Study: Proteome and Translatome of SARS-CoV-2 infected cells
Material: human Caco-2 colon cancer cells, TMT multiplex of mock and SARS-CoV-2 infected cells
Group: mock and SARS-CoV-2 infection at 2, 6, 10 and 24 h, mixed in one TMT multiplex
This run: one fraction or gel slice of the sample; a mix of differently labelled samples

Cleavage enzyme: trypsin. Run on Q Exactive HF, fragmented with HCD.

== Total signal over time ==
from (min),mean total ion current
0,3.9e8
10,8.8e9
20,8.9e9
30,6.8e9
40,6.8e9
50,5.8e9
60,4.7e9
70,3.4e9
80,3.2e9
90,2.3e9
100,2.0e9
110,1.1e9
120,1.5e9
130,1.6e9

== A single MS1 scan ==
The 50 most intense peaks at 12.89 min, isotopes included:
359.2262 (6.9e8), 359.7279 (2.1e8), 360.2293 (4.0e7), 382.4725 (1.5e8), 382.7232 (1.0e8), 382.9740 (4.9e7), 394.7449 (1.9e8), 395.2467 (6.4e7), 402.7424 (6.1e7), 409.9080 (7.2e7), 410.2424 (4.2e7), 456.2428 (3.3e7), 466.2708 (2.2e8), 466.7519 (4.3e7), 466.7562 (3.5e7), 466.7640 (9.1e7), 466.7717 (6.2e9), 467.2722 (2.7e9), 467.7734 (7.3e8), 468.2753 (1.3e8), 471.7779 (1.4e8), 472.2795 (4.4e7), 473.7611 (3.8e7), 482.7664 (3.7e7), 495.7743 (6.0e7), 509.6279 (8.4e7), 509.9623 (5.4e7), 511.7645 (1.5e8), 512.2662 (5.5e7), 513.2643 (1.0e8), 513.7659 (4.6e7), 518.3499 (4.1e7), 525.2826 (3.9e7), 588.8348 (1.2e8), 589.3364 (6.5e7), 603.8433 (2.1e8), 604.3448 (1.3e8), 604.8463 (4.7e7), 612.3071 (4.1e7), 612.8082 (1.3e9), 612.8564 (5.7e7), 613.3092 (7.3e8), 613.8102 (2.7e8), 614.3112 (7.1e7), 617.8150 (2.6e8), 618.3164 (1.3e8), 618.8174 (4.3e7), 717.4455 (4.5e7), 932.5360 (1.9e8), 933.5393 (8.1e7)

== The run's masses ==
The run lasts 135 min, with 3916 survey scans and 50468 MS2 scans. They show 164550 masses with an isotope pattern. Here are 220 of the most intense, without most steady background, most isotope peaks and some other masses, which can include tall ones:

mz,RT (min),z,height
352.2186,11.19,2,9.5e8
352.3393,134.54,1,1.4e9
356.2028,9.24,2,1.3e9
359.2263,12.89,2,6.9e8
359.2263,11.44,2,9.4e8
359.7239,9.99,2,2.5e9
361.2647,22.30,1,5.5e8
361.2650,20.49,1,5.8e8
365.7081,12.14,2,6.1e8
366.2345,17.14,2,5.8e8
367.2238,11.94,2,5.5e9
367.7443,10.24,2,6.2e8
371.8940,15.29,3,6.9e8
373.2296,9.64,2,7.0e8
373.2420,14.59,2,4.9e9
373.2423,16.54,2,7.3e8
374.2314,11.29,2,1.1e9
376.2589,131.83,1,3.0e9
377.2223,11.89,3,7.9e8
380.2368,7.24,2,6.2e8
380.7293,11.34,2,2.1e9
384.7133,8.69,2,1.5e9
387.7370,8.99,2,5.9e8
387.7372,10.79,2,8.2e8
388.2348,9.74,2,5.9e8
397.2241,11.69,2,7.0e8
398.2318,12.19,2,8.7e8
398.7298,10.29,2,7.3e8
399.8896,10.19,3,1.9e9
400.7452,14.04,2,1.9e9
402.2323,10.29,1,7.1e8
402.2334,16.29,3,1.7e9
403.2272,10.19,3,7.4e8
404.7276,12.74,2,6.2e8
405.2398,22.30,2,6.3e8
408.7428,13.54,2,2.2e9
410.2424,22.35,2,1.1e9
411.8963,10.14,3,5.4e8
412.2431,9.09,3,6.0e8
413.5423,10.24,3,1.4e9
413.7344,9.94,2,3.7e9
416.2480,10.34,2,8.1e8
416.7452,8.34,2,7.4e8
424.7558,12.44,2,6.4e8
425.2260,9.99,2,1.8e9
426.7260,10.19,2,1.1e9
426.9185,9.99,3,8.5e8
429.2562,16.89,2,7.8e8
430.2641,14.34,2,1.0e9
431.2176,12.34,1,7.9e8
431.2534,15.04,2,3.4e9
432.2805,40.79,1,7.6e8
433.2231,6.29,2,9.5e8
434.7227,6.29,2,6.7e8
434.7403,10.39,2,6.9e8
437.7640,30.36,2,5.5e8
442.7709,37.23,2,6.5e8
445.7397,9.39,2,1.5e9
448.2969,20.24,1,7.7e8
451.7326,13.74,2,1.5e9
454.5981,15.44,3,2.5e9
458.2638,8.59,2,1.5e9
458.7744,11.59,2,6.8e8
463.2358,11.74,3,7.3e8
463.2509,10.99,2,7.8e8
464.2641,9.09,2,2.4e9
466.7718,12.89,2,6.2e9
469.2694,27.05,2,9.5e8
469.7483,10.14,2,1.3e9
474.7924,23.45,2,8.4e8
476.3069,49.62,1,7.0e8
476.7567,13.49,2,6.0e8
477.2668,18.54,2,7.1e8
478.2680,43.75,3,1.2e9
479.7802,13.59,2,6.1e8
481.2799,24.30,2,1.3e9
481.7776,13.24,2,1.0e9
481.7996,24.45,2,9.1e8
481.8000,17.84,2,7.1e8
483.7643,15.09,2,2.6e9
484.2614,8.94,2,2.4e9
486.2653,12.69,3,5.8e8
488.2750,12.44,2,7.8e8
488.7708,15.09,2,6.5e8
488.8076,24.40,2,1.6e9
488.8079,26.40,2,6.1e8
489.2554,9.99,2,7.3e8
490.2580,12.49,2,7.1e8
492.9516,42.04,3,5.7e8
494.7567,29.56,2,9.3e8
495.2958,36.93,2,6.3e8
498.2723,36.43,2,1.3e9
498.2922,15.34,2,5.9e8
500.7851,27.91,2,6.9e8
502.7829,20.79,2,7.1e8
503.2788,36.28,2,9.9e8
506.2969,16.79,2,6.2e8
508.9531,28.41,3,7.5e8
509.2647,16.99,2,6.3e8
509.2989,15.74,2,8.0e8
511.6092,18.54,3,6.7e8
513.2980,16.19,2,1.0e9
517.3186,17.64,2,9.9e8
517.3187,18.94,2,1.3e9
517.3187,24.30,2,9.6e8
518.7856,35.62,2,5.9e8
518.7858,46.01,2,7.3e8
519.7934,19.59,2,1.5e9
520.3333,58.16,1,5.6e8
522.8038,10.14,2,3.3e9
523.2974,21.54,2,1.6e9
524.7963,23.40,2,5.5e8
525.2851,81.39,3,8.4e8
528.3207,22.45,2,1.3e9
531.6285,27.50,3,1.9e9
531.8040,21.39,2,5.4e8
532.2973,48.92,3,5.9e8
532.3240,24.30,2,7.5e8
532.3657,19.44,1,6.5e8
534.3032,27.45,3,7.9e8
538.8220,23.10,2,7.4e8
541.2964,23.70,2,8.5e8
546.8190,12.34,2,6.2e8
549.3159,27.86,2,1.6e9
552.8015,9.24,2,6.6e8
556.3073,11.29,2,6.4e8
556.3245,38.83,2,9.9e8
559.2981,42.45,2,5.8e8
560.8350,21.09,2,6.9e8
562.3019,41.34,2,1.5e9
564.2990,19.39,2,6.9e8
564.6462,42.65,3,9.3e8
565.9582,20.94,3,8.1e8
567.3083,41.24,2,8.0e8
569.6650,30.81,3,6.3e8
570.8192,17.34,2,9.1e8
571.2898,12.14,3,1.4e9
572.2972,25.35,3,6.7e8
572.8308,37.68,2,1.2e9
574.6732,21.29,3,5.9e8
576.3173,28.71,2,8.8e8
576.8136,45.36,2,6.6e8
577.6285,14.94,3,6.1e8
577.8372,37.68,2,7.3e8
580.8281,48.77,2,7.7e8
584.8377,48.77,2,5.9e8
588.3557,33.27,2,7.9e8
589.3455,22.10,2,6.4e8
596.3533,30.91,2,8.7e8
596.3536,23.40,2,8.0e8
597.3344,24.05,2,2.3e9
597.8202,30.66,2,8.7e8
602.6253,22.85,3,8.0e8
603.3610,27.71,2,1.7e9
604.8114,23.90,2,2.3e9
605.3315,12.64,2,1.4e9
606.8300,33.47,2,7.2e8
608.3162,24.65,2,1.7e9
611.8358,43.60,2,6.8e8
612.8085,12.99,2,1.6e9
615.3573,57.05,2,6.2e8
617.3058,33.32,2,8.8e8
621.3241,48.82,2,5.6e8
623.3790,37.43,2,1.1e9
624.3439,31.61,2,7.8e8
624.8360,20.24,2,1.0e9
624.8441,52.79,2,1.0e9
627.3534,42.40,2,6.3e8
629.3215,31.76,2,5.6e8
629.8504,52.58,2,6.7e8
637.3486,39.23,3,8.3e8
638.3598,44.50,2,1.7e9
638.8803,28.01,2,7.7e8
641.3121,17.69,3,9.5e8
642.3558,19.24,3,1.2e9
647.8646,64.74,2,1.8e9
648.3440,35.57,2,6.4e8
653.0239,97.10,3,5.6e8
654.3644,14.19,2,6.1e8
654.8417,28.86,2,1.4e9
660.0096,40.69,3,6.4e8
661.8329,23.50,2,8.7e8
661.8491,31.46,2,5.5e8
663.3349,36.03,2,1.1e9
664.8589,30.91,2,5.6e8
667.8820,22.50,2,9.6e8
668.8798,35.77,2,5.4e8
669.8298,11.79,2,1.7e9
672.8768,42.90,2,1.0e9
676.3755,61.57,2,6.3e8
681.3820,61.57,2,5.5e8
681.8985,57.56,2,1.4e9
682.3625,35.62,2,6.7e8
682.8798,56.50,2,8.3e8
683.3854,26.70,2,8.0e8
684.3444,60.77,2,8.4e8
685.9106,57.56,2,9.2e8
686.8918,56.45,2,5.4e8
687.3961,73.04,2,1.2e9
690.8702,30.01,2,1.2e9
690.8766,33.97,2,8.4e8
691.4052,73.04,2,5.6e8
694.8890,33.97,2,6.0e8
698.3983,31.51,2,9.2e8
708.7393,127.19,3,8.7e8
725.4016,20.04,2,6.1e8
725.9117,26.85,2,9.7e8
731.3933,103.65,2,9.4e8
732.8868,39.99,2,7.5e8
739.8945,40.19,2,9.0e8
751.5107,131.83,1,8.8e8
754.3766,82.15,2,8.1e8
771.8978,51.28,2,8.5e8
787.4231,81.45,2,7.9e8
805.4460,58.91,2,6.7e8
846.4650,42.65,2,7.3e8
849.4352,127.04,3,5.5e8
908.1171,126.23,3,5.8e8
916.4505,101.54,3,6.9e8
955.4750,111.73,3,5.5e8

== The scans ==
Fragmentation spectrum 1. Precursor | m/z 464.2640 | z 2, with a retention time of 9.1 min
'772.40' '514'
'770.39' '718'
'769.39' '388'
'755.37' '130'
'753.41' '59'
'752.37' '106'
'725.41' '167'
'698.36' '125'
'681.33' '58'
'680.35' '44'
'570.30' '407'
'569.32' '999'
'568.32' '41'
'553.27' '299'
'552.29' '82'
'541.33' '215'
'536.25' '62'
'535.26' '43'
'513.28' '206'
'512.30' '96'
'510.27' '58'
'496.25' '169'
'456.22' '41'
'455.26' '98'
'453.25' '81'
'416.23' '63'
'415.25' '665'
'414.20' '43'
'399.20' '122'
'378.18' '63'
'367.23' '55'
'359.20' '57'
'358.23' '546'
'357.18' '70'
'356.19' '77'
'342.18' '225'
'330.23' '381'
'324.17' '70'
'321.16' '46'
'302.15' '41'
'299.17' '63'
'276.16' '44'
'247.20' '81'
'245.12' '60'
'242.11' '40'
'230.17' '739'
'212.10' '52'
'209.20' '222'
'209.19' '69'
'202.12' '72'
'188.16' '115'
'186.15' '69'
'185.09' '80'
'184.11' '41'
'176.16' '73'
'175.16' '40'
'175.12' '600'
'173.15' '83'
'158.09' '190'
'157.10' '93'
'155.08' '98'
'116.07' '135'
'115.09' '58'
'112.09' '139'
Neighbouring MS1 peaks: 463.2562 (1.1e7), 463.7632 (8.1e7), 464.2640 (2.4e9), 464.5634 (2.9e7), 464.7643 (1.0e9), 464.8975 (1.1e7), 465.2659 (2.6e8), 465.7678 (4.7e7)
Candidate peptides:
* [TMT6plex]-QGPGPSR (99%)
From: Keratin, type I cytoskeletal 19 (KRT19, P08727) (or a close relative)
Labelled peaks:
112.09,imm. R-NH3
155.08,internal-GP
157.10,internal-PS-CO
158.09,y1-NH3
175.12,y1
185.09,internal-PS
212.10,internal-GPG
230.17,intact tag
242.11,internal-GPS
245.12,y2-NH3
330.23,a1
342.18,y3-NH3
358.23,b1
359.20,y3
399.20,y4-NH3
415.25,b2
416.23,y4
455.26,p-H2O 2+
496.25,y5-NH3
512.30,b3
513.28,y5
541.33,a4
553.27,y6-NH3
569.32,b4
570.30,y6
725.41,a6
753.41,b6

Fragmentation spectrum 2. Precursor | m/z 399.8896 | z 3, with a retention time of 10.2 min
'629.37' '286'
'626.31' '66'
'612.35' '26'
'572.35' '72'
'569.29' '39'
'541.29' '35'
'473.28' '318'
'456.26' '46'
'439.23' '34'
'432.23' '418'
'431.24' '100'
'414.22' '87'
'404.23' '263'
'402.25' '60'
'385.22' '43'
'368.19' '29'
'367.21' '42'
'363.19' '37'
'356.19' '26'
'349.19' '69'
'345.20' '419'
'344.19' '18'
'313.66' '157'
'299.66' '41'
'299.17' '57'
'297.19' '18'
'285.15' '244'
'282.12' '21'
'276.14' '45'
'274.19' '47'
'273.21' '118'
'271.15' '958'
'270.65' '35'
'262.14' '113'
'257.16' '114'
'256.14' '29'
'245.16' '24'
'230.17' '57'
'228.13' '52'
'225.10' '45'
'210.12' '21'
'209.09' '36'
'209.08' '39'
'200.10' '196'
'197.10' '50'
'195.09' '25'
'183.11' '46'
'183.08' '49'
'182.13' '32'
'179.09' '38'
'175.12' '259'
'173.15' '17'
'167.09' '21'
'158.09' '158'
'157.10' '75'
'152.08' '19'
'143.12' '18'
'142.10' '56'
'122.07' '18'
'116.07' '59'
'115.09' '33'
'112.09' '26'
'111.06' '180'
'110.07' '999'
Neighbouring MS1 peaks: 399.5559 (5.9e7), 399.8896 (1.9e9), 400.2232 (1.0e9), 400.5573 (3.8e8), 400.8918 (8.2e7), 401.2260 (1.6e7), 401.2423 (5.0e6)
Candidate peptides:
* [TMT6plex]-DSHGVAQVR (99%)
From: Small ribosomal subunit protein uS15 (RPS13, P62277)
Labelled peaks:
110.07,imm. H
112.09,imm. R-NH3
157.10,internal-GV
158.09,y1-NH3
167.09,internal-HG-CO
175.12,y1
195.09,internal-HG
197.10,internal-SH-CO
200.10,internal-AQ
225.10,internal-SH
228.13,internal-QV
230.17,intact tag
257.16,y2-NH3
274.19,y2
276.14,b3-H2O 2+
282.12,internal-SHG
285.15,b3 2+
299.17,internal-VAQ
313.66,b4 2+
345.20,b1
356.19,internal-GVAQ
363.19,b5 2+
385.22,y3-NH3
402.25,y3
404.23,a2
414.22,b2-H2O
432.23,b2
456.26,y4-NH3
473.28,y4
541.29,a3
569.29,b3
572.35,y5
612.35,y6-NH3
626.31,b4
629.37,y6

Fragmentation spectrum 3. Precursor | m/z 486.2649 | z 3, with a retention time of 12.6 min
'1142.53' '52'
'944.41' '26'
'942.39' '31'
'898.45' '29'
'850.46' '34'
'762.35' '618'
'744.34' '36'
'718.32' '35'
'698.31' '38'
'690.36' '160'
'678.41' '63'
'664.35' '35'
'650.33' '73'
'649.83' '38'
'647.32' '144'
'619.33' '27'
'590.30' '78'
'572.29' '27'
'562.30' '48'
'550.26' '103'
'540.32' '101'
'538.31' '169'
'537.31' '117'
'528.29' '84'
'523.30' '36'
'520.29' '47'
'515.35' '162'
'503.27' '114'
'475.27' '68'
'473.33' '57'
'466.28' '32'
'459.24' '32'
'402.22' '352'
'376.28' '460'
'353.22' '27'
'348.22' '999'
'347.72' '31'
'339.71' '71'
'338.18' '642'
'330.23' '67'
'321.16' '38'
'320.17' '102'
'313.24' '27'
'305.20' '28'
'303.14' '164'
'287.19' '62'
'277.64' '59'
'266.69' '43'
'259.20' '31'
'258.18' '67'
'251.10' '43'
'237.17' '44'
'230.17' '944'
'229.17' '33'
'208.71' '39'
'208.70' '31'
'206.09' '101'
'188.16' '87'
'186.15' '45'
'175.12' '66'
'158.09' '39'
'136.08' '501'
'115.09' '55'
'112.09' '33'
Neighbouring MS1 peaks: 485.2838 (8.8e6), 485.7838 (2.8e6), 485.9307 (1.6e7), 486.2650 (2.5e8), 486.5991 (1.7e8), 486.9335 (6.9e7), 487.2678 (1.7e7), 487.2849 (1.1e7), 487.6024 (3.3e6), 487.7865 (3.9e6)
Candidate peptides:
* [TMT6plex]-GDTSGDYRK[TMT6plex] (99%)
From: Annexin A4 (ANXA4, P09525) (or a close relative)
Labelled peaks:
112.09,imm. R-NH3
136.08,imm. Y
230.17,intact tag
258.18,y2-NH3 2+
259.20,a1
266.69,y2 2+
287.19,b1
320.17,internal-YR
339.71,y3-NH3 2+
348.22,y3 2+
376.28,y1
402.22,b2
475.27,a3
503.27,b3
515.35,y2-NH3
528.29,y7 2+
562.30,a4
572.29,b4-H2O
590.30,b4
619.33,a5
647.32,b5
678.41,y3-NH3
744.34,b6-H2O
762.35,b6
850.46,y5-NH3

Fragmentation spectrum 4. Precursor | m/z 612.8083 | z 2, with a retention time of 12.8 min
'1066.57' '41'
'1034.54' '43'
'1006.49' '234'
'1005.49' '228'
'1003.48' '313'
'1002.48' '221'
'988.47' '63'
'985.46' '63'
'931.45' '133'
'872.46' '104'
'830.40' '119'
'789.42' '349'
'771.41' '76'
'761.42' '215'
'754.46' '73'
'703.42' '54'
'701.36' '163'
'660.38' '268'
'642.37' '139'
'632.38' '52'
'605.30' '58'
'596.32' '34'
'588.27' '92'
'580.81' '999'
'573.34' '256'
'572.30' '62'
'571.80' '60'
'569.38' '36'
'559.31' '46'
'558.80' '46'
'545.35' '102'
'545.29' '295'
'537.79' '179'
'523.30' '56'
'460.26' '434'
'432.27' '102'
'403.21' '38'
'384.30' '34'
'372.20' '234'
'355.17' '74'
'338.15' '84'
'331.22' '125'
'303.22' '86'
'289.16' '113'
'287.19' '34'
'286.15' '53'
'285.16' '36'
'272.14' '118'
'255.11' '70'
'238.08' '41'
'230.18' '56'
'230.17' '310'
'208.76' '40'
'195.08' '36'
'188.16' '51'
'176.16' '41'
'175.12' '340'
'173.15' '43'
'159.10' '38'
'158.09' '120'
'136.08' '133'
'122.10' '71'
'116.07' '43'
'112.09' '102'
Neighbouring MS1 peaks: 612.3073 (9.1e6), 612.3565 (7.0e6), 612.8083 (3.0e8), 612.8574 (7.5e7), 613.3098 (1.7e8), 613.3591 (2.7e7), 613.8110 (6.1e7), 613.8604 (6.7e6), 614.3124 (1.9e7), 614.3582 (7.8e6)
Candidate peptides:
* [TMT6plex]-TEISEM[Oxidation]NR (99%)
From: Keratin, type II cytoskeletal 8 (KRT8, P05787) (or a close relative)
Labelled peaks:
112.09,imm. R-NH3
158.09,y1-NH3
175.12,y1
230.17,intact tag
272.14,y2-NH3
289.16,y2
303.22,a1
331.22,b1
372.20,y3-CH4SO
432.27,a2
460.26,b2
545.35,a3
573.34,b3
580.81,p-CH4SO 2+
588.27,y5-CH4SO
632.38,a4
642.37,b4-H2O
660.38,b4
701.36,y6-CH4SO
761.42,a5
771.41,b5-H2O
789.42,b5
830.40,y7-CH4SO
872.46,b6-CH4SO

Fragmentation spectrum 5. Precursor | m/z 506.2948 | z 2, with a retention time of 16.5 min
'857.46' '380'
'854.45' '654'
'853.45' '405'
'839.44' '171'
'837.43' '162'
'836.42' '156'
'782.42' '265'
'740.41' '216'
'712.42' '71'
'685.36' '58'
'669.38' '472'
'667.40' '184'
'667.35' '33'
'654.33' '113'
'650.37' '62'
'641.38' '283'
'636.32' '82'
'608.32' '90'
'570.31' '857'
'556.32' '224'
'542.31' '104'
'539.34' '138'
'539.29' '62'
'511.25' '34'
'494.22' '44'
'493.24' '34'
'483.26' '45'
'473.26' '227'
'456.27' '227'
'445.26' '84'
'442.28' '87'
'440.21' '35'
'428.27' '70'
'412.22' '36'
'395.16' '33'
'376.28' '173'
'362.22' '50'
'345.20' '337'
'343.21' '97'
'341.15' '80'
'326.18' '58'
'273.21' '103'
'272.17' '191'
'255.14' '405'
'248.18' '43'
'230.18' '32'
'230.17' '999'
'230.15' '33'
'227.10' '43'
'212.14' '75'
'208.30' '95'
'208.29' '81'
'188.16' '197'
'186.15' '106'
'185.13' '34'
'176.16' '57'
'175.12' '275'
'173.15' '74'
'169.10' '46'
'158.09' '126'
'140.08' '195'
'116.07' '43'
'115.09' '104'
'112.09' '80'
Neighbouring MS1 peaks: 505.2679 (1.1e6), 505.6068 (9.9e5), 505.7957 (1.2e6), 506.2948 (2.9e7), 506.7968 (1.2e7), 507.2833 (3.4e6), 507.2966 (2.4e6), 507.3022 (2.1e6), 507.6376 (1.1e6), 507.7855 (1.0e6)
Candidate peptides:
* [TMT6plex]-PENVAPR (99%)
From: T-complex protein 1 subunit delta (CCT4, P50991)
Labelled peaks:
112.09,imm. R-NH3
158.09,y1-NH3
175.12,y1
230.17,intact tag
255.14,y2-NH3
272.17,y2
326.18,y3-NH3
343.21,y3
428.27,a2
442.28,y4
456.27,b2
539.29,y5-NH3
542.31,a3
556.32,y5
570.31,b3
641.38,a4
667.35,y6-H2O
669.38,b4
685.36,y6
712.42,a5
740.41,b5

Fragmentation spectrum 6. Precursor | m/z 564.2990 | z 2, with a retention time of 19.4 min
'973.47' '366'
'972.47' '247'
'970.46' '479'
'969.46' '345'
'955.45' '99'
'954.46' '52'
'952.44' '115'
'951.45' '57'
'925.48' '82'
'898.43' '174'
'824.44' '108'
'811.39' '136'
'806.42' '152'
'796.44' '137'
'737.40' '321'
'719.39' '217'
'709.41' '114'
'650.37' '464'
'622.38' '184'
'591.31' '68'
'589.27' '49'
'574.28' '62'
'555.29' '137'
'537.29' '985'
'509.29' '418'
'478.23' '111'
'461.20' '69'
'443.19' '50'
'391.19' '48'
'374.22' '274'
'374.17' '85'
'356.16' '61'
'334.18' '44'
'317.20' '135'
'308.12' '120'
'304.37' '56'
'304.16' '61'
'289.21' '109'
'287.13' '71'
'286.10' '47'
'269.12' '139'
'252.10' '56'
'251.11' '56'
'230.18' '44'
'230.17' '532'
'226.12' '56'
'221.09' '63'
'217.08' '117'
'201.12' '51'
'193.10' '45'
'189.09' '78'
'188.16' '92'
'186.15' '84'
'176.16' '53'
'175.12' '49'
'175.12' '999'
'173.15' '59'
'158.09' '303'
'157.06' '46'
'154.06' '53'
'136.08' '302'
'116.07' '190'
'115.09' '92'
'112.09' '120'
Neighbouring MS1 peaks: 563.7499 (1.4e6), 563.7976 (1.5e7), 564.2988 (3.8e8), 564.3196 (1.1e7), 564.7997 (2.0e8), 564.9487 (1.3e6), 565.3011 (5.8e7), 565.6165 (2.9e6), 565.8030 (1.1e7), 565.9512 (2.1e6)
Candidate peptides:
* [TMT6plex]-SGYLSSER (99%)
From: Ezrin (EZR, P15311)
Labelled peaks:
112.09,imm. R-NH3
136.08,imm. Y
158.09,y1-NH3
175.12,y1
189.09,internal-SE-CO
193.10,internal-GY-CO
201.12,internal-LS
217.08,internal-SE
221.09,internal-GY
230.17,intact tag
287.13,y2-NH3
289.21,a1
304.16,y2
317.20,b1
334.18,internal-GYL
374.17,y3-NH3
374.22,b2
391.19,y3
461.20,y4-NH3
478.23,y4
509.29,a3
537.29,b3
555.29,p-H2O 2+
574.28,y5-NH3
591.31,y5
622.38,a4
650.37,b4
709.41,a5
719.39,b5-H2O
737.40,b5
796.44,a6
806.42,b6-H2O
811.39,y7
824.44,b6

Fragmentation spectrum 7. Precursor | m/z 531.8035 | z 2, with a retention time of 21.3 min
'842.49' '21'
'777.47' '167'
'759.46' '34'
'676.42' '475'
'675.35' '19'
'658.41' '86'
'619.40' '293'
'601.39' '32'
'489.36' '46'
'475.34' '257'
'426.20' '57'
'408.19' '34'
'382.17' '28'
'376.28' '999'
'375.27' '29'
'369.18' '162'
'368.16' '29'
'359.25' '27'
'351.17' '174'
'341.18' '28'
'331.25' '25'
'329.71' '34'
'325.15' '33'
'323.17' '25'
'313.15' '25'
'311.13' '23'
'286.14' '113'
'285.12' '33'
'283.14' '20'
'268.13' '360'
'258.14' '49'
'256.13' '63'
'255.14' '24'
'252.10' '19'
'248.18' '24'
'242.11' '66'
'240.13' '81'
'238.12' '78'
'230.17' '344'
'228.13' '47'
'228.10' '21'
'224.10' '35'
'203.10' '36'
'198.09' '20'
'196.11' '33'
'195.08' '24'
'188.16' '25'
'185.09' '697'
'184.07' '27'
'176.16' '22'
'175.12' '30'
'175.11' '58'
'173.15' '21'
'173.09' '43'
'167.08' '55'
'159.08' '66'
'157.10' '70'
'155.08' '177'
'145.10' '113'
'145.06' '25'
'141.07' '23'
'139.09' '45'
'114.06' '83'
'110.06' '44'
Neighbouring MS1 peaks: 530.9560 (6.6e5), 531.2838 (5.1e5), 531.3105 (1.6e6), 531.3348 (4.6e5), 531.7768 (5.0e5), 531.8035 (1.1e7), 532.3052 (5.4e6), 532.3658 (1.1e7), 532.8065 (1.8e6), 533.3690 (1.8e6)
Candidate peptides:
* [Acetyl]-AATTGSGVK[TMT6plex] (99%)
From: Ubiquitin-conjugating enzyme E2 variant 1 (UBE2V1, Q13404)
Labelled peaks:
114.06,b1
141.07,internal-TG-H2O
145.06,internal-GS
145.10,internal-AT-CO
155.08,internal-AT-H2O
157.10,a2
159.08,internal-TG
167.08,b2-H2O
173.09,internal-AT
175.11,internal-TT-CO
185.09,b2
203.10,internal-TT
230.17,intact tag
258.14,a3
268.13,b3-H2O
286.14,b3
329.71,y5-H2O 2+
359.25,y1-NH3
369.18,b4-H2O
376.28,y1
426.20,b5-H2O
475.34,y2
601.39,y4-H2O
619.40,y4
658.41,y5-H2O
676.42,y5
759.46,y6-H2O
777.47,y6

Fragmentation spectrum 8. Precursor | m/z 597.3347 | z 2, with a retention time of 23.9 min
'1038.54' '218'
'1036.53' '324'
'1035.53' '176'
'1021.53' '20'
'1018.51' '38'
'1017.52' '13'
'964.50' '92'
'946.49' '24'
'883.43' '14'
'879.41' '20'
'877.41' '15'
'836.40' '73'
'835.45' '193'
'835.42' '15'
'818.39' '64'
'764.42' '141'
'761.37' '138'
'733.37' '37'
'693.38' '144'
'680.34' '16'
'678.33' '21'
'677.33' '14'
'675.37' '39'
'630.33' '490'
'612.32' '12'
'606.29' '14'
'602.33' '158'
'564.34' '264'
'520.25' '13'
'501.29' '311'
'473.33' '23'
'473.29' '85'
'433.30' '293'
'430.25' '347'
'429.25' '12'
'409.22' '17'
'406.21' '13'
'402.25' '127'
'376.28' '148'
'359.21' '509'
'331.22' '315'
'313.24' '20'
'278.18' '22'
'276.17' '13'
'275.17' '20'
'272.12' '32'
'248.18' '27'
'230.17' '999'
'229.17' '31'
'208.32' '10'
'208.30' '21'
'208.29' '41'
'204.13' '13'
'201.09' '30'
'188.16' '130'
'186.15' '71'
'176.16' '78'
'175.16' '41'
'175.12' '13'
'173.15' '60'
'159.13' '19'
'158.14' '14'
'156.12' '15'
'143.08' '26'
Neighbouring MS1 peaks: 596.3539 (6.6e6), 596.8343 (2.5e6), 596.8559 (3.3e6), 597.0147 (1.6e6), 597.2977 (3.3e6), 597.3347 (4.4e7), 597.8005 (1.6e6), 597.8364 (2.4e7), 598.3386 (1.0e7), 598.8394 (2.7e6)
Candidate peptides:
* [TMT6plex]-EAAEMGK[TMT6plex] (99%)
From: Elongation factor 1-alpha 1 (EEF1A1, P68104) (or a close relative)
Labelled peaks:
143.08,internal-AA
201.09,internal-AE
230.17,intact tag
272.12,internal-AAE
331.22,a1
359.21,b1
376.28,y1
402.25,a2
409.22,y6-H2O 2+
430.25,b2
433.30,y2
473.29,a3
501.29,b3
564.34,y3
602.33,a4
612.32,b4-H2O
630.33,b4
675.37,y4-H2O
693.38,y4
733.37,a5
761.37,b5
764.42,y5
818.39,b6
835.45,y6

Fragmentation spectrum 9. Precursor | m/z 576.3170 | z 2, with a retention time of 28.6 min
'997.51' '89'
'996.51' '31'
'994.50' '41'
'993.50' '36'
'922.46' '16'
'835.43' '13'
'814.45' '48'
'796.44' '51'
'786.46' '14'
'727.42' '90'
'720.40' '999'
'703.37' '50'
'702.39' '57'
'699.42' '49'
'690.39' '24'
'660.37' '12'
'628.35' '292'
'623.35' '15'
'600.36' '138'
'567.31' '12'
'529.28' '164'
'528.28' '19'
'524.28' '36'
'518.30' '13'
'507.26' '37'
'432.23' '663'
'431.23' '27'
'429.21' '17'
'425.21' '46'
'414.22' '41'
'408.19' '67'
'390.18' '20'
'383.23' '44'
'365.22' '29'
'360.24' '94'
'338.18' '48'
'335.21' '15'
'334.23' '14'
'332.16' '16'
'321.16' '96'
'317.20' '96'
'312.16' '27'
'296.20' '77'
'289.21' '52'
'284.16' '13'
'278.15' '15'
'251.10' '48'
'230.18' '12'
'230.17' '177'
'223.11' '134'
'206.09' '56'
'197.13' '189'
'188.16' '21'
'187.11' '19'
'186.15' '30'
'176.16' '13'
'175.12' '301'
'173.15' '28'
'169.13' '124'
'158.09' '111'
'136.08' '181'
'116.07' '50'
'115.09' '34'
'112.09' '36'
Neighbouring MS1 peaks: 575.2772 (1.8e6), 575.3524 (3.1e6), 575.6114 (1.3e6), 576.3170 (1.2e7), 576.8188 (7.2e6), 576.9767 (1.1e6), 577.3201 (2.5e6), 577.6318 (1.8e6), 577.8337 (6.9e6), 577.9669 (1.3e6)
Candidate peptides:
* [TMT6plex]-SDPVVSYR (99%)
From: Elongation factor 2 (EEF2, P13639)
Labelled peaks:
112.09,imm. R-NH3
136.08,imm. Y
158.09,y1-NH3
169.13,internal-PV-CO
175.12,y1
187.11,internal-VS
197.13,internal-PV
223.11,internal-SY-CO
230.17,intact tag
251.10,internal-SY
289.21,a1
296.20,internal-PVV
312.16,internal-DPV
317.20,b1
321.16,y2-NH3
338.18,y2
383.23,internal-PVVS
408.19,y3-NH3
414.22,b2-H2O
425.21,y3
432.23,b2
507.26,y4-NH3
524.28,y4
529.28,b3
567.31,p-H2O 2+
600.36,a4
623.35,y5
628.35,b4
699.42,a5
702.39,y6-H2O
703.37,y6-NH3
720.40,y6
727.42,b5
786.46,a6
796.44,b6-H2O
814.45,b6
835.43,y7

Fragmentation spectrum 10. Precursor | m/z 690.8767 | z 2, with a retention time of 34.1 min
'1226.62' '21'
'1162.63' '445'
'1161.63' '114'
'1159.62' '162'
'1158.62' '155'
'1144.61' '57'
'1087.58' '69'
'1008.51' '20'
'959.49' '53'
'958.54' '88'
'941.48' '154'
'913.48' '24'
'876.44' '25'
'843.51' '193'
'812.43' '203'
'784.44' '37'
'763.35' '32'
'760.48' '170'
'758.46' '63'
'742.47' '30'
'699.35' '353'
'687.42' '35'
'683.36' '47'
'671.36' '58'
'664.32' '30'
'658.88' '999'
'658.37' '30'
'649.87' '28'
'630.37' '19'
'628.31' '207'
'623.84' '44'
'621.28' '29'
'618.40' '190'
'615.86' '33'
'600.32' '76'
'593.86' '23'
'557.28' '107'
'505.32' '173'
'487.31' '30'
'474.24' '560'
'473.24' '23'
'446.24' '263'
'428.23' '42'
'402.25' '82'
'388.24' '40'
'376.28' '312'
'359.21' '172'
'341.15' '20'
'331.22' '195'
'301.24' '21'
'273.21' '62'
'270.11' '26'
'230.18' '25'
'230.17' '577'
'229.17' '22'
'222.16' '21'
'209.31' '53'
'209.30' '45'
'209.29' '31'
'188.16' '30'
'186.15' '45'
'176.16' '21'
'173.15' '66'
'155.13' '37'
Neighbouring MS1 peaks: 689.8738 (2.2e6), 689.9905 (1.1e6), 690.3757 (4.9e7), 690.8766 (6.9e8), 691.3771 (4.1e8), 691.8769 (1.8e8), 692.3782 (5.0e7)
Candidate peptides:
* [TMT6plex]-EDM[Oxidation]AALEK[TMT6plex] (99%)
From: Tubulin alpha-1A chain (TUBA1A, Q71U36) (or a close relative)
Labelled peaks:
230.17,intact tag
331.22,a1
359.21,b1
376.28,y1
446.24,a2
474.24,b2
487.31,y2-H2O
505.32,y2
557.28,b3-CH4SO
618.40,y3
621.28,b3
628.31,b4-CH4SO
658.88,p-CH4SO 2+
699.35,b5-CH4SO
742.47,y5-H2O
760.48,y5
763.35,b5
812.43,b6-CH4SO
843.51,y6-CH4SO
876.44,b6
941.48,b7-CH4SO
958.54,y7-CH4SO

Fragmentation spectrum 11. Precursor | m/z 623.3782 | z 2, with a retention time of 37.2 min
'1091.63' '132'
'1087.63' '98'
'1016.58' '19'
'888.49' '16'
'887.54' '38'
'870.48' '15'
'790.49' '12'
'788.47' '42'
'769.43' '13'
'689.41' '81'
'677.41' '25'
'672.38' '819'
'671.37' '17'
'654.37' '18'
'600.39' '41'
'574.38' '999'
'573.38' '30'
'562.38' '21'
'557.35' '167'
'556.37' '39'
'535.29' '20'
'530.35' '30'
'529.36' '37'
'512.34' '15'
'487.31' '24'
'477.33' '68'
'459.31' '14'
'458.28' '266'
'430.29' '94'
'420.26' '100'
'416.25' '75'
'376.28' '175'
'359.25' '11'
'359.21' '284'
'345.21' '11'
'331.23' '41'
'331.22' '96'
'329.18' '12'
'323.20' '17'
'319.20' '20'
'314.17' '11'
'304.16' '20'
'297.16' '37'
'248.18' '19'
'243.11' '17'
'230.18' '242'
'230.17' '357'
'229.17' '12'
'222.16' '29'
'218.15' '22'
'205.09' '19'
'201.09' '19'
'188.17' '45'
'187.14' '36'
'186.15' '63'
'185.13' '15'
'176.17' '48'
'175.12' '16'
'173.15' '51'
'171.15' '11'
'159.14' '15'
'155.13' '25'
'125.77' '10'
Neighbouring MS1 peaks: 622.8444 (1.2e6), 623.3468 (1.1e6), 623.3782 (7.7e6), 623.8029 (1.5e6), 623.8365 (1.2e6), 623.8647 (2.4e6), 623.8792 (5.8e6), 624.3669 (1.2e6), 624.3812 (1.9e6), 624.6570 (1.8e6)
Candidate peptides:
* [TMT6plex]-EVVDPTK[TMT6plex] (99%)
From: Alpha-2-HS-glycoprotein (AHSG, P12763, Bos taurus), a common contaminant
Labelled peaks:
230.17,intact tag
314.17,internal-VVD
331.22,a1
359.21,b1
359.25,y1-NH3
376.28,y1
430.29,a2
458.28,b2
459.31,y2-H2O
477.33,y2
529.36,a3
556.37,y3-H2O
557.35,b3
574.38,y3
654.37,b4-H2O
672.38,b4
689.41,y4
769.43,b5
788.47,y5
870.48,b6
887.54,y6

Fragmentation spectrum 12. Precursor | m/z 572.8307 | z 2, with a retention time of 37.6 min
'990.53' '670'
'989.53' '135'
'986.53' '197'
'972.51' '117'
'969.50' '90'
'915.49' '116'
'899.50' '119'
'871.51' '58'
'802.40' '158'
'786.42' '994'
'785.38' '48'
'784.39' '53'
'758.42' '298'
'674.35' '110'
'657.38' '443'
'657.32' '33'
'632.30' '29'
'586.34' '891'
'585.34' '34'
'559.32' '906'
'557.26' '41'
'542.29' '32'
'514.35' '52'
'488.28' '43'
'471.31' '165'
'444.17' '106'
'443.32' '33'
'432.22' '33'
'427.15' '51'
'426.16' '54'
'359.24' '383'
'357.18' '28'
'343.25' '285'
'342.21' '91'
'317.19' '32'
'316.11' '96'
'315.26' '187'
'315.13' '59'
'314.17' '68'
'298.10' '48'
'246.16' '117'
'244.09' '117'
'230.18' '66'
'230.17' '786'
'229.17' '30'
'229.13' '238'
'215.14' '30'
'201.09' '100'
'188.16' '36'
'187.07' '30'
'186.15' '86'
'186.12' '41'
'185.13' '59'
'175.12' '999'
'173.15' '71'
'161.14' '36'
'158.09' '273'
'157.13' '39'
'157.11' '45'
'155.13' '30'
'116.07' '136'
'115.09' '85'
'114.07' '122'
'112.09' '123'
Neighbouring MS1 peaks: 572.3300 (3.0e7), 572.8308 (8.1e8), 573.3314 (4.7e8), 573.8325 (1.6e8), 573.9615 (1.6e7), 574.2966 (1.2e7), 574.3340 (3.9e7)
Candidate peptides:
* [TMT6plex]-LQDAEIAR (99%)
From: Protein S100-A6 (S100A6, P06703)
Labelled peaks:
112.09,imm. R-NH3
157.11,y1-H2O
157.13,internal-IA-CO
158.09,y1-NH3
175.12,y1
185.13,internal-IA
187.07,internal-DA
201.09,internal-AE
229.13,y2-NH3
230.17,intact tag
244.09,internal-QD
246.16,y2
298.10,internal-DAE-H2O
314.17,internal-AEI
315.13,internal-QDA
315.26,a1
316.11,internal-DAE
342.21,y3-NH3
343.25,b1
359.24,y3
443.32,a2
444.17,internal-QDAE
471.31,b2
488.28,y4
542.29,y5-NH3
559.32,y5
586.34,b3
657.32,y6-NH3
657.38,b4
674.35,y6
758.42,a5
784.39,y7-H2O
785.38,y7-NH3
786.42,b5
802.40,y7
871.51,a6
899.50,b6

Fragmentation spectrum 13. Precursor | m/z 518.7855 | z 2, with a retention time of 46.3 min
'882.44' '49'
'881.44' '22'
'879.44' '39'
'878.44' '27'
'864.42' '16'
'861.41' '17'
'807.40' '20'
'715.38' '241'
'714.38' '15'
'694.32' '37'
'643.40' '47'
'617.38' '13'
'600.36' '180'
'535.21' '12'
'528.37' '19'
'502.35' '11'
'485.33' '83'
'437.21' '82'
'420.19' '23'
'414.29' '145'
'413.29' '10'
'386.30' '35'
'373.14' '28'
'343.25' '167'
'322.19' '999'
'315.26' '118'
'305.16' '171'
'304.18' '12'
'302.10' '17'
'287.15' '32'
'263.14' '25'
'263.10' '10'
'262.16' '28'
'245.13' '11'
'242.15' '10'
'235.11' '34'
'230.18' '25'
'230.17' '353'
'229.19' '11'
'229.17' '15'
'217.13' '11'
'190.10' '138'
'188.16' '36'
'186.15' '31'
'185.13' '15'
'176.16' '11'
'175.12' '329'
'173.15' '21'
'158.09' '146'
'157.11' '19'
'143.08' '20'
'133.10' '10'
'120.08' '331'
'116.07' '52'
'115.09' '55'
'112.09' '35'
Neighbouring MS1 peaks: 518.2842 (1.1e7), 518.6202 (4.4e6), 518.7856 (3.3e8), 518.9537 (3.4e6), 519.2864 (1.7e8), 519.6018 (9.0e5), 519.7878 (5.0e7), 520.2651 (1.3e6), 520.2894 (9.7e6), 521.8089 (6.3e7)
Candidate peptides:
* [TMT6plex]-LAADDFR (99%)
From: Keratin, type I cytoskeletal 18 (KRT18, P05783) (or a close relative)
Labelled peaks:
112.09,imm. R-NH3
115.09,internal-AA-CO
120.08,imm. F
143.08,internal-AA
157.11,y1-H2O
158.09,y1-NH3
175.12,y1
230.17,intact tag
235.11,internal-DF-CO
263.10,internal-DF
302.10,internal-ADD
304.18,y2-H2O
305.16,y2-NH3
315.26,a1
322.19,y2
343.25,b1
373.14,internal-AADD
386.30,a2
414.29,b2
420.19,y3-NH3
437.21,y3
485.33,b3
535.21,y4-NH3
600.36,b4
694.32,y6
715.38,b5

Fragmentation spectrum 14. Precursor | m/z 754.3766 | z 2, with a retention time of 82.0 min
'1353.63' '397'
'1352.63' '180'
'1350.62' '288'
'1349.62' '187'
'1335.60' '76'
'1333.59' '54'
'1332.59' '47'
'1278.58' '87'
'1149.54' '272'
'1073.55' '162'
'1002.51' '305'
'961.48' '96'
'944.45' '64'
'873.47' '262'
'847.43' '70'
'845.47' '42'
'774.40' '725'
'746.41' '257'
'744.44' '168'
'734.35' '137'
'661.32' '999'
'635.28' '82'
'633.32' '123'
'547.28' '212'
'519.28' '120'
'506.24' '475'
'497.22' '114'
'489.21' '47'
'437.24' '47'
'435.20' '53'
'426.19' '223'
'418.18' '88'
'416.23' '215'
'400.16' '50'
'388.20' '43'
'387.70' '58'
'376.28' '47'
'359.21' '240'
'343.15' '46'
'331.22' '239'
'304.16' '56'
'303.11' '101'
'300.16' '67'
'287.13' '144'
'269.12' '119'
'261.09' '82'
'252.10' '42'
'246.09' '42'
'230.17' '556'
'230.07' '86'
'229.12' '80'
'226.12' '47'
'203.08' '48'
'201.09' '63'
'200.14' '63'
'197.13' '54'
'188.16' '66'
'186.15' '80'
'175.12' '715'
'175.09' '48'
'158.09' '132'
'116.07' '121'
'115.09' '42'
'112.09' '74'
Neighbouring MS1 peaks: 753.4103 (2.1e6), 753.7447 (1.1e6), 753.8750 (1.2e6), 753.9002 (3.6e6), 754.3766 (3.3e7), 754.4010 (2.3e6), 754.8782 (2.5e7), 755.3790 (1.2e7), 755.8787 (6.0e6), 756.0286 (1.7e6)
Candidate peptides:
* [TMT6plex]-EGMNIVEAMER (99%)
From: Peptidyl-prolyl cis-trans isomerase A (PPIA, P62937)
Labelled peaks:
112.09,imm. R-NH3
158.09,y1-NH3
175.09,internal-AM-CO
175.12,y1
201.09,internal-EA
203.08,internal-AM
229.12,internal-VE
230.17,intact tag
246.09,internal-MN
261.09,internal-ME
287.13,y2-NH3
300.16,internal-VEA
303.11,internal-GMN
304.16,y2
331.22,a1
359.21,b1
416.23,b2
418.18,y3-NH3
435.20,y3
489.21,y4-NH3
506.24,y4
519.28,a3
547.28,b3
633.32,a4
635.28,y5
661.32,b4
734.35,y6
746.41,a5
774.40,b5
845.47,a6
847.43,y7
873.47,b6
944.45,y8-NH3
961.48,y8
1002.51,b7
1073.55,b8
1149.54,y10

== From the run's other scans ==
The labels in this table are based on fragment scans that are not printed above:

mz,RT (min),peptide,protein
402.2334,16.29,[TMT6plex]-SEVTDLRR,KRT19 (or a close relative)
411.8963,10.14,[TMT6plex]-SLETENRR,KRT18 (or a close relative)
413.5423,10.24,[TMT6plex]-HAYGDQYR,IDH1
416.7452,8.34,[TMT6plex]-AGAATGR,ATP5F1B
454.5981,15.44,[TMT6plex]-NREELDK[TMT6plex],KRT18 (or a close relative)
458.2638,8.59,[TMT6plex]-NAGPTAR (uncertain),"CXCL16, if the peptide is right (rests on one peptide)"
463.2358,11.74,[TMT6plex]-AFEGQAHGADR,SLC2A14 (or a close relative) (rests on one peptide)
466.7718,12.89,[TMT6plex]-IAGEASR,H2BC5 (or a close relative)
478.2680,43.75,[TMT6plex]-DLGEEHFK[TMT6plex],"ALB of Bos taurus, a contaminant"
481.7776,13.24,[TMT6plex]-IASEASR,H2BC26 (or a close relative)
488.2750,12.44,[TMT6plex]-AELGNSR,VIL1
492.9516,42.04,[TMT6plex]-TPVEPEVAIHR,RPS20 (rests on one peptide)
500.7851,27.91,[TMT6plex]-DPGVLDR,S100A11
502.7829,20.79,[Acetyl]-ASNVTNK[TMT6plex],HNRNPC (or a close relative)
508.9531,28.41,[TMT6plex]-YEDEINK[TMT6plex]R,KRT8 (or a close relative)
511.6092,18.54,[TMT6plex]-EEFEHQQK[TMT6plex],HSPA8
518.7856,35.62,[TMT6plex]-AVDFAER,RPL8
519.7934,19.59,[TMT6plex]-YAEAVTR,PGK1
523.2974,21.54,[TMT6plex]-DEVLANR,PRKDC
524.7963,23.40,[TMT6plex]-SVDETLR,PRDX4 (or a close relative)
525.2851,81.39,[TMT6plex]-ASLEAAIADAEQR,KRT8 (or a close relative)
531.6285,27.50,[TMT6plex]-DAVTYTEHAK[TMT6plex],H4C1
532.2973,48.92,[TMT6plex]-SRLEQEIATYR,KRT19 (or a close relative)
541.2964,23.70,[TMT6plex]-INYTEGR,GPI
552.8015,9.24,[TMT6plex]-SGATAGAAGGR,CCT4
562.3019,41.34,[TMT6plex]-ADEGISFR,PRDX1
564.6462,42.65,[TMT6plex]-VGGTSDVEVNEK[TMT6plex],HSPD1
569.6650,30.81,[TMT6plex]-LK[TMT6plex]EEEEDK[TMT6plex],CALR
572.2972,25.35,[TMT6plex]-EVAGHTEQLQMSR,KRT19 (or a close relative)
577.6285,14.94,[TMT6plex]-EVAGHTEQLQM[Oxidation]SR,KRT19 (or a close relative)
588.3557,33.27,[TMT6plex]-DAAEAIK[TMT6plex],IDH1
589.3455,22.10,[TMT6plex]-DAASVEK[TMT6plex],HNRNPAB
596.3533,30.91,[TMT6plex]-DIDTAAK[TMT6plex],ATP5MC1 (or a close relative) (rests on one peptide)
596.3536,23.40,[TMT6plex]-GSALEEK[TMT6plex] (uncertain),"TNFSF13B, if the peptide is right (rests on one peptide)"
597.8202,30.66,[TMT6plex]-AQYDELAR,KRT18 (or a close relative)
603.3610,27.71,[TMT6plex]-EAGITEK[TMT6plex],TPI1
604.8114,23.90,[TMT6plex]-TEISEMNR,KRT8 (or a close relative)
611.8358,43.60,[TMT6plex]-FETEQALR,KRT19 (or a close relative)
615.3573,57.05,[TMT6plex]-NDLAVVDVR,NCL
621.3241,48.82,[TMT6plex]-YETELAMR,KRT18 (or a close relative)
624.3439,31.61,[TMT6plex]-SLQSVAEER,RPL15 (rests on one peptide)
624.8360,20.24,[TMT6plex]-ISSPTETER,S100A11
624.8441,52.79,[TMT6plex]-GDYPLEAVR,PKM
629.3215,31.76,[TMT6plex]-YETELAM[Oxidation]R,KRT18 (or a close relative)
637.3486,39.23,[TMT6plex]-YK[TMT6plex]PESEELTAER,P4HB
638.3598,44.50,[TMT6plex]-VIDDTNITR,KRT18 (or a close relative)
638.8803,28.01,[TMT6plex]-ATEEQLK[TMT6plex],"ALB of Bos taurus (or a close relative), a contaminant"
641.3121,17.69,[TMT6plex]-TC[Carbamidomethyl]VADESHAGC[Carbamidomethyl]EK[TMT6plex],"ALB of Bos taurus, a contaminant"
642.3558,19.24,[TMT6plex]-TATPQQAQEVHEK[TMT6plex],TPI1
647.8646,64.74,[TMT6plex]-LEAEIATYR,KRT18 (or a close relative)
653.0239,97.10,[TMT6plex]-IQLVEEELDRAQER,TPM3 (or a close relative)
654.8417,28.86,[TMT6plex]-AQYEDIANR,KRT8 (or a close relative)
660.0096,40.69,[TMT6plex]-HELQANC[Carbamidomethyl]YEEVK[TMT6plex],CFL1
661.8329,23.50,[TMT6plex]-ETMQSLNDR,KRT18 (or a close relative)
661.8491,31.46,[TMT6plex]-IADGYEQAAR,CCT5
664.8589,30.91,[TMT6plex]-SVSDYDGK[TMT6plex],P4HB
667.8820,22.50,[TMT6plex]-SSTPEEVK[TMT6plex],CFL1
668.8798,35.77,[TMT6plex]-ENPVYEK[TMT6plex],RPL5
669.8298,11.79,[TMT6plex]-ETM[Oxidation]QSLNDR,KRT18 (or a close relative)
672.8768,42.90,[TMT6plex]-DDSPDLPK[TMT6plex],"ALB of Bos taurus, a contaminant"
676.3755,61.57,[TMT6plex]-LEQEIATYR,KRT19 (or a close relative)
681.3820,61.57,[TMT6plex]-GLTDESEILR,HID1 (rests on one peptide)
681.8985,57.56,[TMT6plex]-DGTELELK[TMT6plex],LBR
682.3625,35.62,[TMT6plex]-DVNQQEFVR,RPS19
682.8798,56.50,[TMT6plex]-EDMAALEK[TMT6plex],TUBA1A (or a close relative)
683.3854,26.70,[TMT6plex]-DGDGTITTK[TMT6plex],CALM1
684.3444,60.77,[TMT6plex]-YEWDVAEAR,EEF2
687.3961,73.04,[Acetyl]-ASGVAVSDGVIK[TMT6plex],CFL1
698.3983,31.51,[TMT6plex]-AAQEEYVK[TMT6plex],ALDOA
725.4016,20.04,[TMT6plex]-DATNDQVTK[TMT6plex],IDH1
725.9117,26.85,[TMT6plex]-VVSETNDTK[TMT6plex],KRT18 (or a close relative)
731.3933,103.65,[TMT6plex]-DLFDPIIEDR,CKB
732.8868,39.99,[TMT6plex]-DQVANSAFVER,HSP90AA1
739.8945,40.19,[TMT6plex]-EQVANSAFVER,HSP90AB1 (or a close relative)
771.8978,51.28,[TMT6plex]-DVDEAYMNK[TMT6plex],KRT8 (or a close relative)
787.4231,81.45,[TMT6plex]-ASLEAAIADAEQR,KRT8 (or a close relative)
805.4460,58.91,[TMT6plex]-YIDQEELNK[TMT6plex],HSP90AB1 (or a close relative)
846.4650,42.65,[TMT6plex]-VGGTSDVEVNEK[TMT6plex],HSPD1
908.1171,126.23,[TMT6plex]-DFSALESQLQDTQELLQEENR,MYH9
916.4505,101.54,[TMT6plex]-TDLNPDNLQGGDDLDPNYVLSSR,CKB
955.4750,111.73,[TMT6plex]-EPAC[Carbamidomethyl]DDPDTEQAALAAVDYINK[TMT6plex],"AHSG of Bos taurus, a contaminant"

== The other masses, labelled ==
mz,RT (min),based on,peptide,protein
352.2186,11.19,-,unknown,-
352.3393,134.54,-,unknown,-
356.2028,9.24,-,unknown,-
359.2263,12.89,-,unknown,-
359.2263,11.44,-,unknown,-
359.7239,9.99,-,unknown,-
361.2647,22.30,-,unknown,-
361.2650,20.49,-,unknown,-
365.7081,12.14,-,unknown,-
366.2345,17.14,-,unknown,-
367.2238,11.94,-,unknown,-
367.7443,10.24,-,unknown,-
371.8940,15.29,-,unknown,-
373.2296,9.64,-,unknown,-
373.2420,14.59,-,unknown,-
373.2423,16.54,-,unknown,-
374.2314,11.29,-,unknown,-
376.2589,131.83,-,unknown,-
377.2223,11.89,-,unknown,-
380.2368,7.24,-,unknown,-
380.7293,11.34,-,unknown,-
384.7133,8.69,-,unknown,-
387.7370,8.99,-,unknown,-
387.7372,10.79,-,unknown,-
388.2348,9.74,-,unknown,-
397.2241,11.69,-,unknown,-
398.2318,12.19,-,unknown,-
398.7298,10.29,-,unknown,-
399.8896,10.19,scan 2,[TMT6plex]-DSHGVAQVR,RPS13
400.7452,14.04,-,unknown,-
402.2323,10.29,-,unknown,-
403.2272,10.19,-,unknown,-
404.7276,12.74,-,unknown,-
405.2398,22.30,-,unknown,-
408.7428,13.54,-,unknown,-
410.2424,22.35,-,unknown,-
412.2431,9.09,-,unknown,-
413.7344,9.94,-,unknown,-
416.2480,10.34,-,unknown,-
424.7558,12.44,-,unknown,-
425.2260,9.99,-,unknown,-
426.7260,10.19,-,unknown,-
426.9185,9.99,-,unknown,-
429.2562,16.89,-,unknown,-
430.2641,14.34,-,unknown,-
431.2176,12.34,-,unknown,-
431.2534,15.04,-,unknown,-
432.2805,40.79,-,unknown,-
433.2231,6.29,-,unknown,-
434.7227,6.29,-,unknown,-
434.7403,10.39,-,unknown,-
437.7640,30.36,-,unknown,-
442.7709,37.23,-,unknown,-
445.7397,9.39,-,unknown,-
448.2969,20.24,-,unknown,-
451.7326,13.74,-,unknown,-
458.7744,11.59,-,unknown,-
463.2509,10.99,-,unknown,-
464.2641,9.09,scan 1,[TMT6plex]-QGPGPSR,KRT19 (or a close relative)
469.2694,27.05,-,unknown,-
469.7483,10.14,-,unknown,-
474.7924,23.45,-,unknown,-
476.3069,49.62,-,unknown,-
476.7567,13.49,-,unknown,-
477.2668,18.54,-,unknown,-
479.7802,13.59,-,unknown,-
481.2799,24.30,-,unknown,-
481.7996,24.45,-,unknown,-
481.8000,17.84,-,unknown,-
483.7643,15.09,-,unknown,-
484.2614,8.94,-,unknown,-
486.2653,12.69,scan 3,[TMT6plex]-GDTSGDYRK[TMT6plex],ANXA4 (or a close relative)
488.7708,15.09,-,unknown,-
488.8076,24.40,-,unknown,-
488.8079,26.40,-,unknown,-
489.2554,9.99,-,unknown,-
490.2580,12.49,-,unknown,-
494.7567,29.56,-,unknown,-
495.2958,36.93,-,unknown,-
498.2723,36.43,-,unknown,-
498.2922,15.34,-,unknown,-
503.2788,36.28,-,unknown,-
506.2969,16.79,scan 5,[TMT6plex]-PENVAPR,CCT4
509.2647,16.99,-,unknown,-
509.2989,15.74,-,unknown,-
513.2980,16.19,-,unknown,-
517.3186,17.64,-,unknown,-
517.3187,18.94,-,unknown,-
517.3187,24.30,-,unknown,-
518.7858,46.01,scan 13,[TMT6plex]-LAADDFR,KRT18 (or a close relative)
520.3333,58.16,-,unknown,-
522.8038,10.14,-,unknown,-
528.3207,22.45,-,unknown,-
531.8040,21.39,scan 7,[Acetyl]-AATTGSGVK[TMT6plex],UBE2V1
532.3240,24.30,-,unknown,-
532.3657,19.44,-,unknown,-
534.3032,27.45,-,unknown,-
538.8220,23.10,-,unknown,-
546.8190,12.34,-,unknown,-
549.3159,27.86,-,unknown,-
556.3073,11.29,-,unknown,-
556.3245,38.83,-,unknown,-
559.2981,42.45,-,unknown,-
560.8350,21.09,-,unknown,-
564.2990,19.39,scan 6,[TMT6plex]-SGYLSSER,EZR
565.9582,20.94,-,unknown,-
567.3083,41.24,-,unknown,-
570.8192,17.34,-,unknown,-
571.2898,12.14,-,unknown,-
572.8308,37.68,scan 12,[TMT6plex]-LQDAEIAR,S100A6
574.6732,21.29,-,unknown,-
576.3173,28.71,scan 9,[TMT6plex]-SDPVVSYR,EEF2
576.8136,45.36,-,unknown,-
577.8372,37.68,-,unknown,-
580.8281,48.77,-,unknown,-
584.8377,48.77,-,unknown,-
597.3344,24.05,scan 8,[TMT6plex]-EAAEMGK[TMT6plex],EEF1A1 (or a close relative)
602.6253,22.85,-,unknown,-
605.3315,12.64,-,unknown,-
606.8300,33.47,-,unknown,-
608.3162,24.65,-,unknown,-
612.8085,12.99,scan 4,[TMT6plex]-TEISEM[Oxidation]NR,KRT8 (or a close relative)
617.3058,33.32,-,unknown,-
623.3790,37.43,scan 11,[TMT6plex]-EVVDPTK[TMT6plex],"AHSG of Bos taurus, a contaminant"
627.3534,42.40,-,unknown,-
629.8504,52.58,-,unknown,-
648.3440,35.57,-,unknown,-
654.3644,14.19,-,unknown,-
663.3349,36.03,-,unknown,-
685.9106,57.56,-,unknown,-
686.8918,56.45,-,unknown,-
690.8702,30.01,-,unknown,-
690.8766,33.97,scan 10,[TMT6plex]-EDM[Oxidation]AALEK[TMT6plex],TUBA1A (or a close relative)
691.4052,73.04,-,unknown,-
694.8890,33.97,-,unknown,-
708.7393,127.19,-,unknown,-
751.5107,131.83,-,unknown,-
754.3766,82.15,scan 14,[TMT6plex]-EGMNIVEAMER,PPIA
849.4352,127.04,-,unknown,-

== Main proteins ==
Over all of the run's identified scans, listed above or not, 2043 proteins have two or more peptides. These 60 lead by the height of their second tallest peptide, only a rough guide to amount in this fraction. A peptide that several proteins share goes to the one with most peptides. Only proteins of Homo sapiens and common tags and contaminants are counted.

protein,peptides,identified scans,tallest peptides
"Histone H2B type 1-D (H2BC5, P58876) (or a close relative)",2,7,6.2e9 3.9e9
"Keratin, type II cytoskeletal 8 (KRT8, P05787)",25,121,3.5e9 2.3e9 1.4e9
"Keratin, type I cytoskeletal 18 (KRT18, P05783)",19,70,2.5e9 1.8e9 1.7e9
"Keratin, type I cytoskeletal 19 (KRT19, P08727)",21,69,2.4e9 1.7e9 6.8e8
"Phosphoglycerate kinase 1 (PGK1, P00558)",5,10,3.0e9 1.5e9 5.1e8
"Triosephosphate isomerase (TPI1, P60174)",5,17,1.7e9 1.2e9 1.5e8
"Albumin (ALB, P02769, Bos taurus), a common contaminant",16,55,1.2e9 1.0e9 9.5e8
"Cofilin-1 (CFL1, P23528)",5,26,1.2e9 9.6e8 6.4e8
"Elongation factor 2 (EEF2, P13639)",6,16,8.8e8 8.4e8 3.4e8
"Filamin-A (FLNA, P21333)",33,69,8.6e8 8.1e8 3.6e8
"Peptidyl-prolyl cis-trans isomerase A (PPIA, P62937)",5,54,1.5e9 8.1e8 1.3e7
"Isocitrate dehydrogenase [NADP] cytoplasmic (IDH1, O75874)",7,22,1.4e9 7.9e8 6.1e8
"60 kDa heat shock protein, mitochondrial (HSPD1, P10809)",6,40,9.3e8 7.1e8 9.6e7
"Creatine kinase B-type (CKB, P12277)",5,34,9.4e8 6.9e8 2.1e6
"Protein S100-A11 (S100A11, P31949)",2,5,1.0e9 6.9e8
"Heat shock protein HSP 90-beta (HSP90AB1, P08238)",15,70,9.0e8 6.7e8 4.2e8
"Actin, cytoplasmic 1 (ACTB, P60709)",19,149,4.1e9 6.6e8 5.0e8
"Calreticulin (CALR, P27797)",11,27,1.6e9 6.3e8 4.6e8
"T-complex protein 1 subunit delta (CCT4, P50991)",5,15,6.6e8 6.2e8 2.6e8
"Protein disulfide-isomerase (P4HB, P07237)",12,38,8.3e8 5.6e8 3.8e8
"Alpha-2-HS-glycoprotein (AHSG, P12763, Bos taurus), a common contaminant",8,42,1.1e9 5.5e8 3.7e8
"Isoform 2 of Tropomyosin alpha-3 chain (TPM3, P06753-2)",19,54,5.6e8 5.3e8 4.9e8
"Villin-1 (VIL1, P09327)",10,22,7.8e8 5.3e8 1.6e8
"Ezrin (EZR, P15311)",14,31,6.9e8 5.2e8 5.1e8
"Elongation factor 1-alpha 1 (EEF1A1, P68104) (or a close relative)",4,8,2.3e9 5.2e8 2.0e6
"Myosin-9 (MYH9, P35579)",58,154,5.8e8 4.9e8 4.7e8
"Heterogeneous nuclear ribonucleoproteins C1/C2 (HNRNPC, P07910)",8,13,7.1e8 4.8e8 5.3e7
"Large ribosomal subunit protein uL1 (RPL10A, P62906)",3,6,5.8e8 4.8e8 1.2e7
"Protein disulfide-isomerase A3 (PDIA3, P30101)",9,38,5.2e8 4.5e8 4.5e8
"Large ribosomal subunit protein uL2 (RPL8, P62917)",3,6,5.9e8 4.2e8 3.6e6
"Small ribosomal subunit protein uS15 (RPS13, P62277)",3,5,1.9e9 4.0e8 6.4e6
"Heat shock protein HSP 90-alpha (HSP90AA1, P07900)",8,26,7.5e8 3.9e8 3.4e8
"Stress-70 protein, mitochondrial (HSPA9, P38646)",14,43,5.1e8 3.8e8 3.3e8
"L-lactate dehydrogenase A chain (LDHA, P00338)",8,20,2.3e9 3.5e8 1.7e8
"Poly(rC)-binding protein 2 (PCBP2, Q15366)",4,18,3.8e8 3.5e8 1.8e8
"Fructose-bisphosphate aldolase A (ALDOA, P04075)",5,17,9.2e8 3.5e8 3.2e8
"Endoplasmin (HSP90B1, P14625)",11,41,3.5e8 3.3e8 2.4e8
"Heterogeneous nuclear ribonucleoprotein A/B (HNRNPAB, Q99729)",5,10,6.4e8 3.3e8 1.4e8
"Annexin A2 (ANXA2, P07355)",13,35,9.2e8 3.2e8 3.2e8
"Annexin A4 (ANXA4, P09525)",12,36,5.8e8 3.0e8 2.7e8
"Clathrin heavy chain 1 (CLTC, Q00610)",16,29,4.0e8 3.0e8 1.3e8
"Ubiquitin-like modifier-activating enzyme 1 (UBA1, P22314)",13,19,4.0e8 3.0e8 2.3e8
"Keratin, type I cytoskeletal 17 (KRT17, Q04695), a common contaminant",13,52,4.9e8 2.9e8 1.5e8
"Prelamin-A/C (LMNA, P02545)",20,40,4.8e8 2.9e8 1.9e8
"Trifunctional enzyme subunit alpha, mitochondrial (HADHA, P40939)",5,7,3.2e8 2.7e8 1.0e8
"Endoplasmic reticulum chaperone BiP (HSPA5, P11021)",7,30,3.5e8 2.6e8 2.1e8
"ATP synthase F(1) complex subunit alpha, mitochondrial (ATP5F1A, P25705)",9,28,4.7e8 2.6e8 2.5e8
"Small ribosomal subunit protein eS28 (RPS28, P62857)",3,14,2.7e8 2.6e8 3.1e7
"14-3-3 protein beta/alpha (YWHAB, P31946)",5,10,4.0e8 2.6e8 4.8e7
"Myristoylated alanine-rich C-kinase substrate (MARCKS, P29966)",9,24,2.5e8 2.5e8 2.0e8
"Glutamate dehydrogenase 1, mitochondrial (GLUD1, P00367)",9,22,3.9e8 2.5e8 2.4e8
"Large ribosomal subunit protein eL6 (RPL6, Q02878)",4,10,3.1e8 2.5e8 1.7e8
"Large ribosomal subunit protein uL5 (RPL11, P62913)",3,4,4.2e8 2.5e8 5.3e6
"Spectrin alpha chain, non-erythrocytic 1 (SPTAN1, Q13813)",52,104,3.5e8 2.4e8 2.2e8
"Keratin, type II cytoskeletal 7 (KRT7, P08729)",7,17,4.9e8 2.4e8 1.7e8
"Large ribosomal subunit protein uL18 (RPL5, P46777)",4,15,5.4e8 2.4e8 1.9e7
"T-complex protein 1 subunit beta (CCT2, P78371)",6,12,2.6e8 2.4e8 2.2e7
"Isoform 2 of Dolichyl-diphosphooligosaccharide--protein glycosyltransferase subunit 2 (RPN2, P04844-2)",4,5,2.6e8 2.4e8 3.3e7
"Heterogeneous nuclear ribonucleoprotein M (HNRNPM, P52272)",10,22,2.6e8 2.3e8 1.5e8
"Large ribosomal subunit protein uL22 (RPL17, P18621)",3,10,2.5e8 2.3e8 1.1e7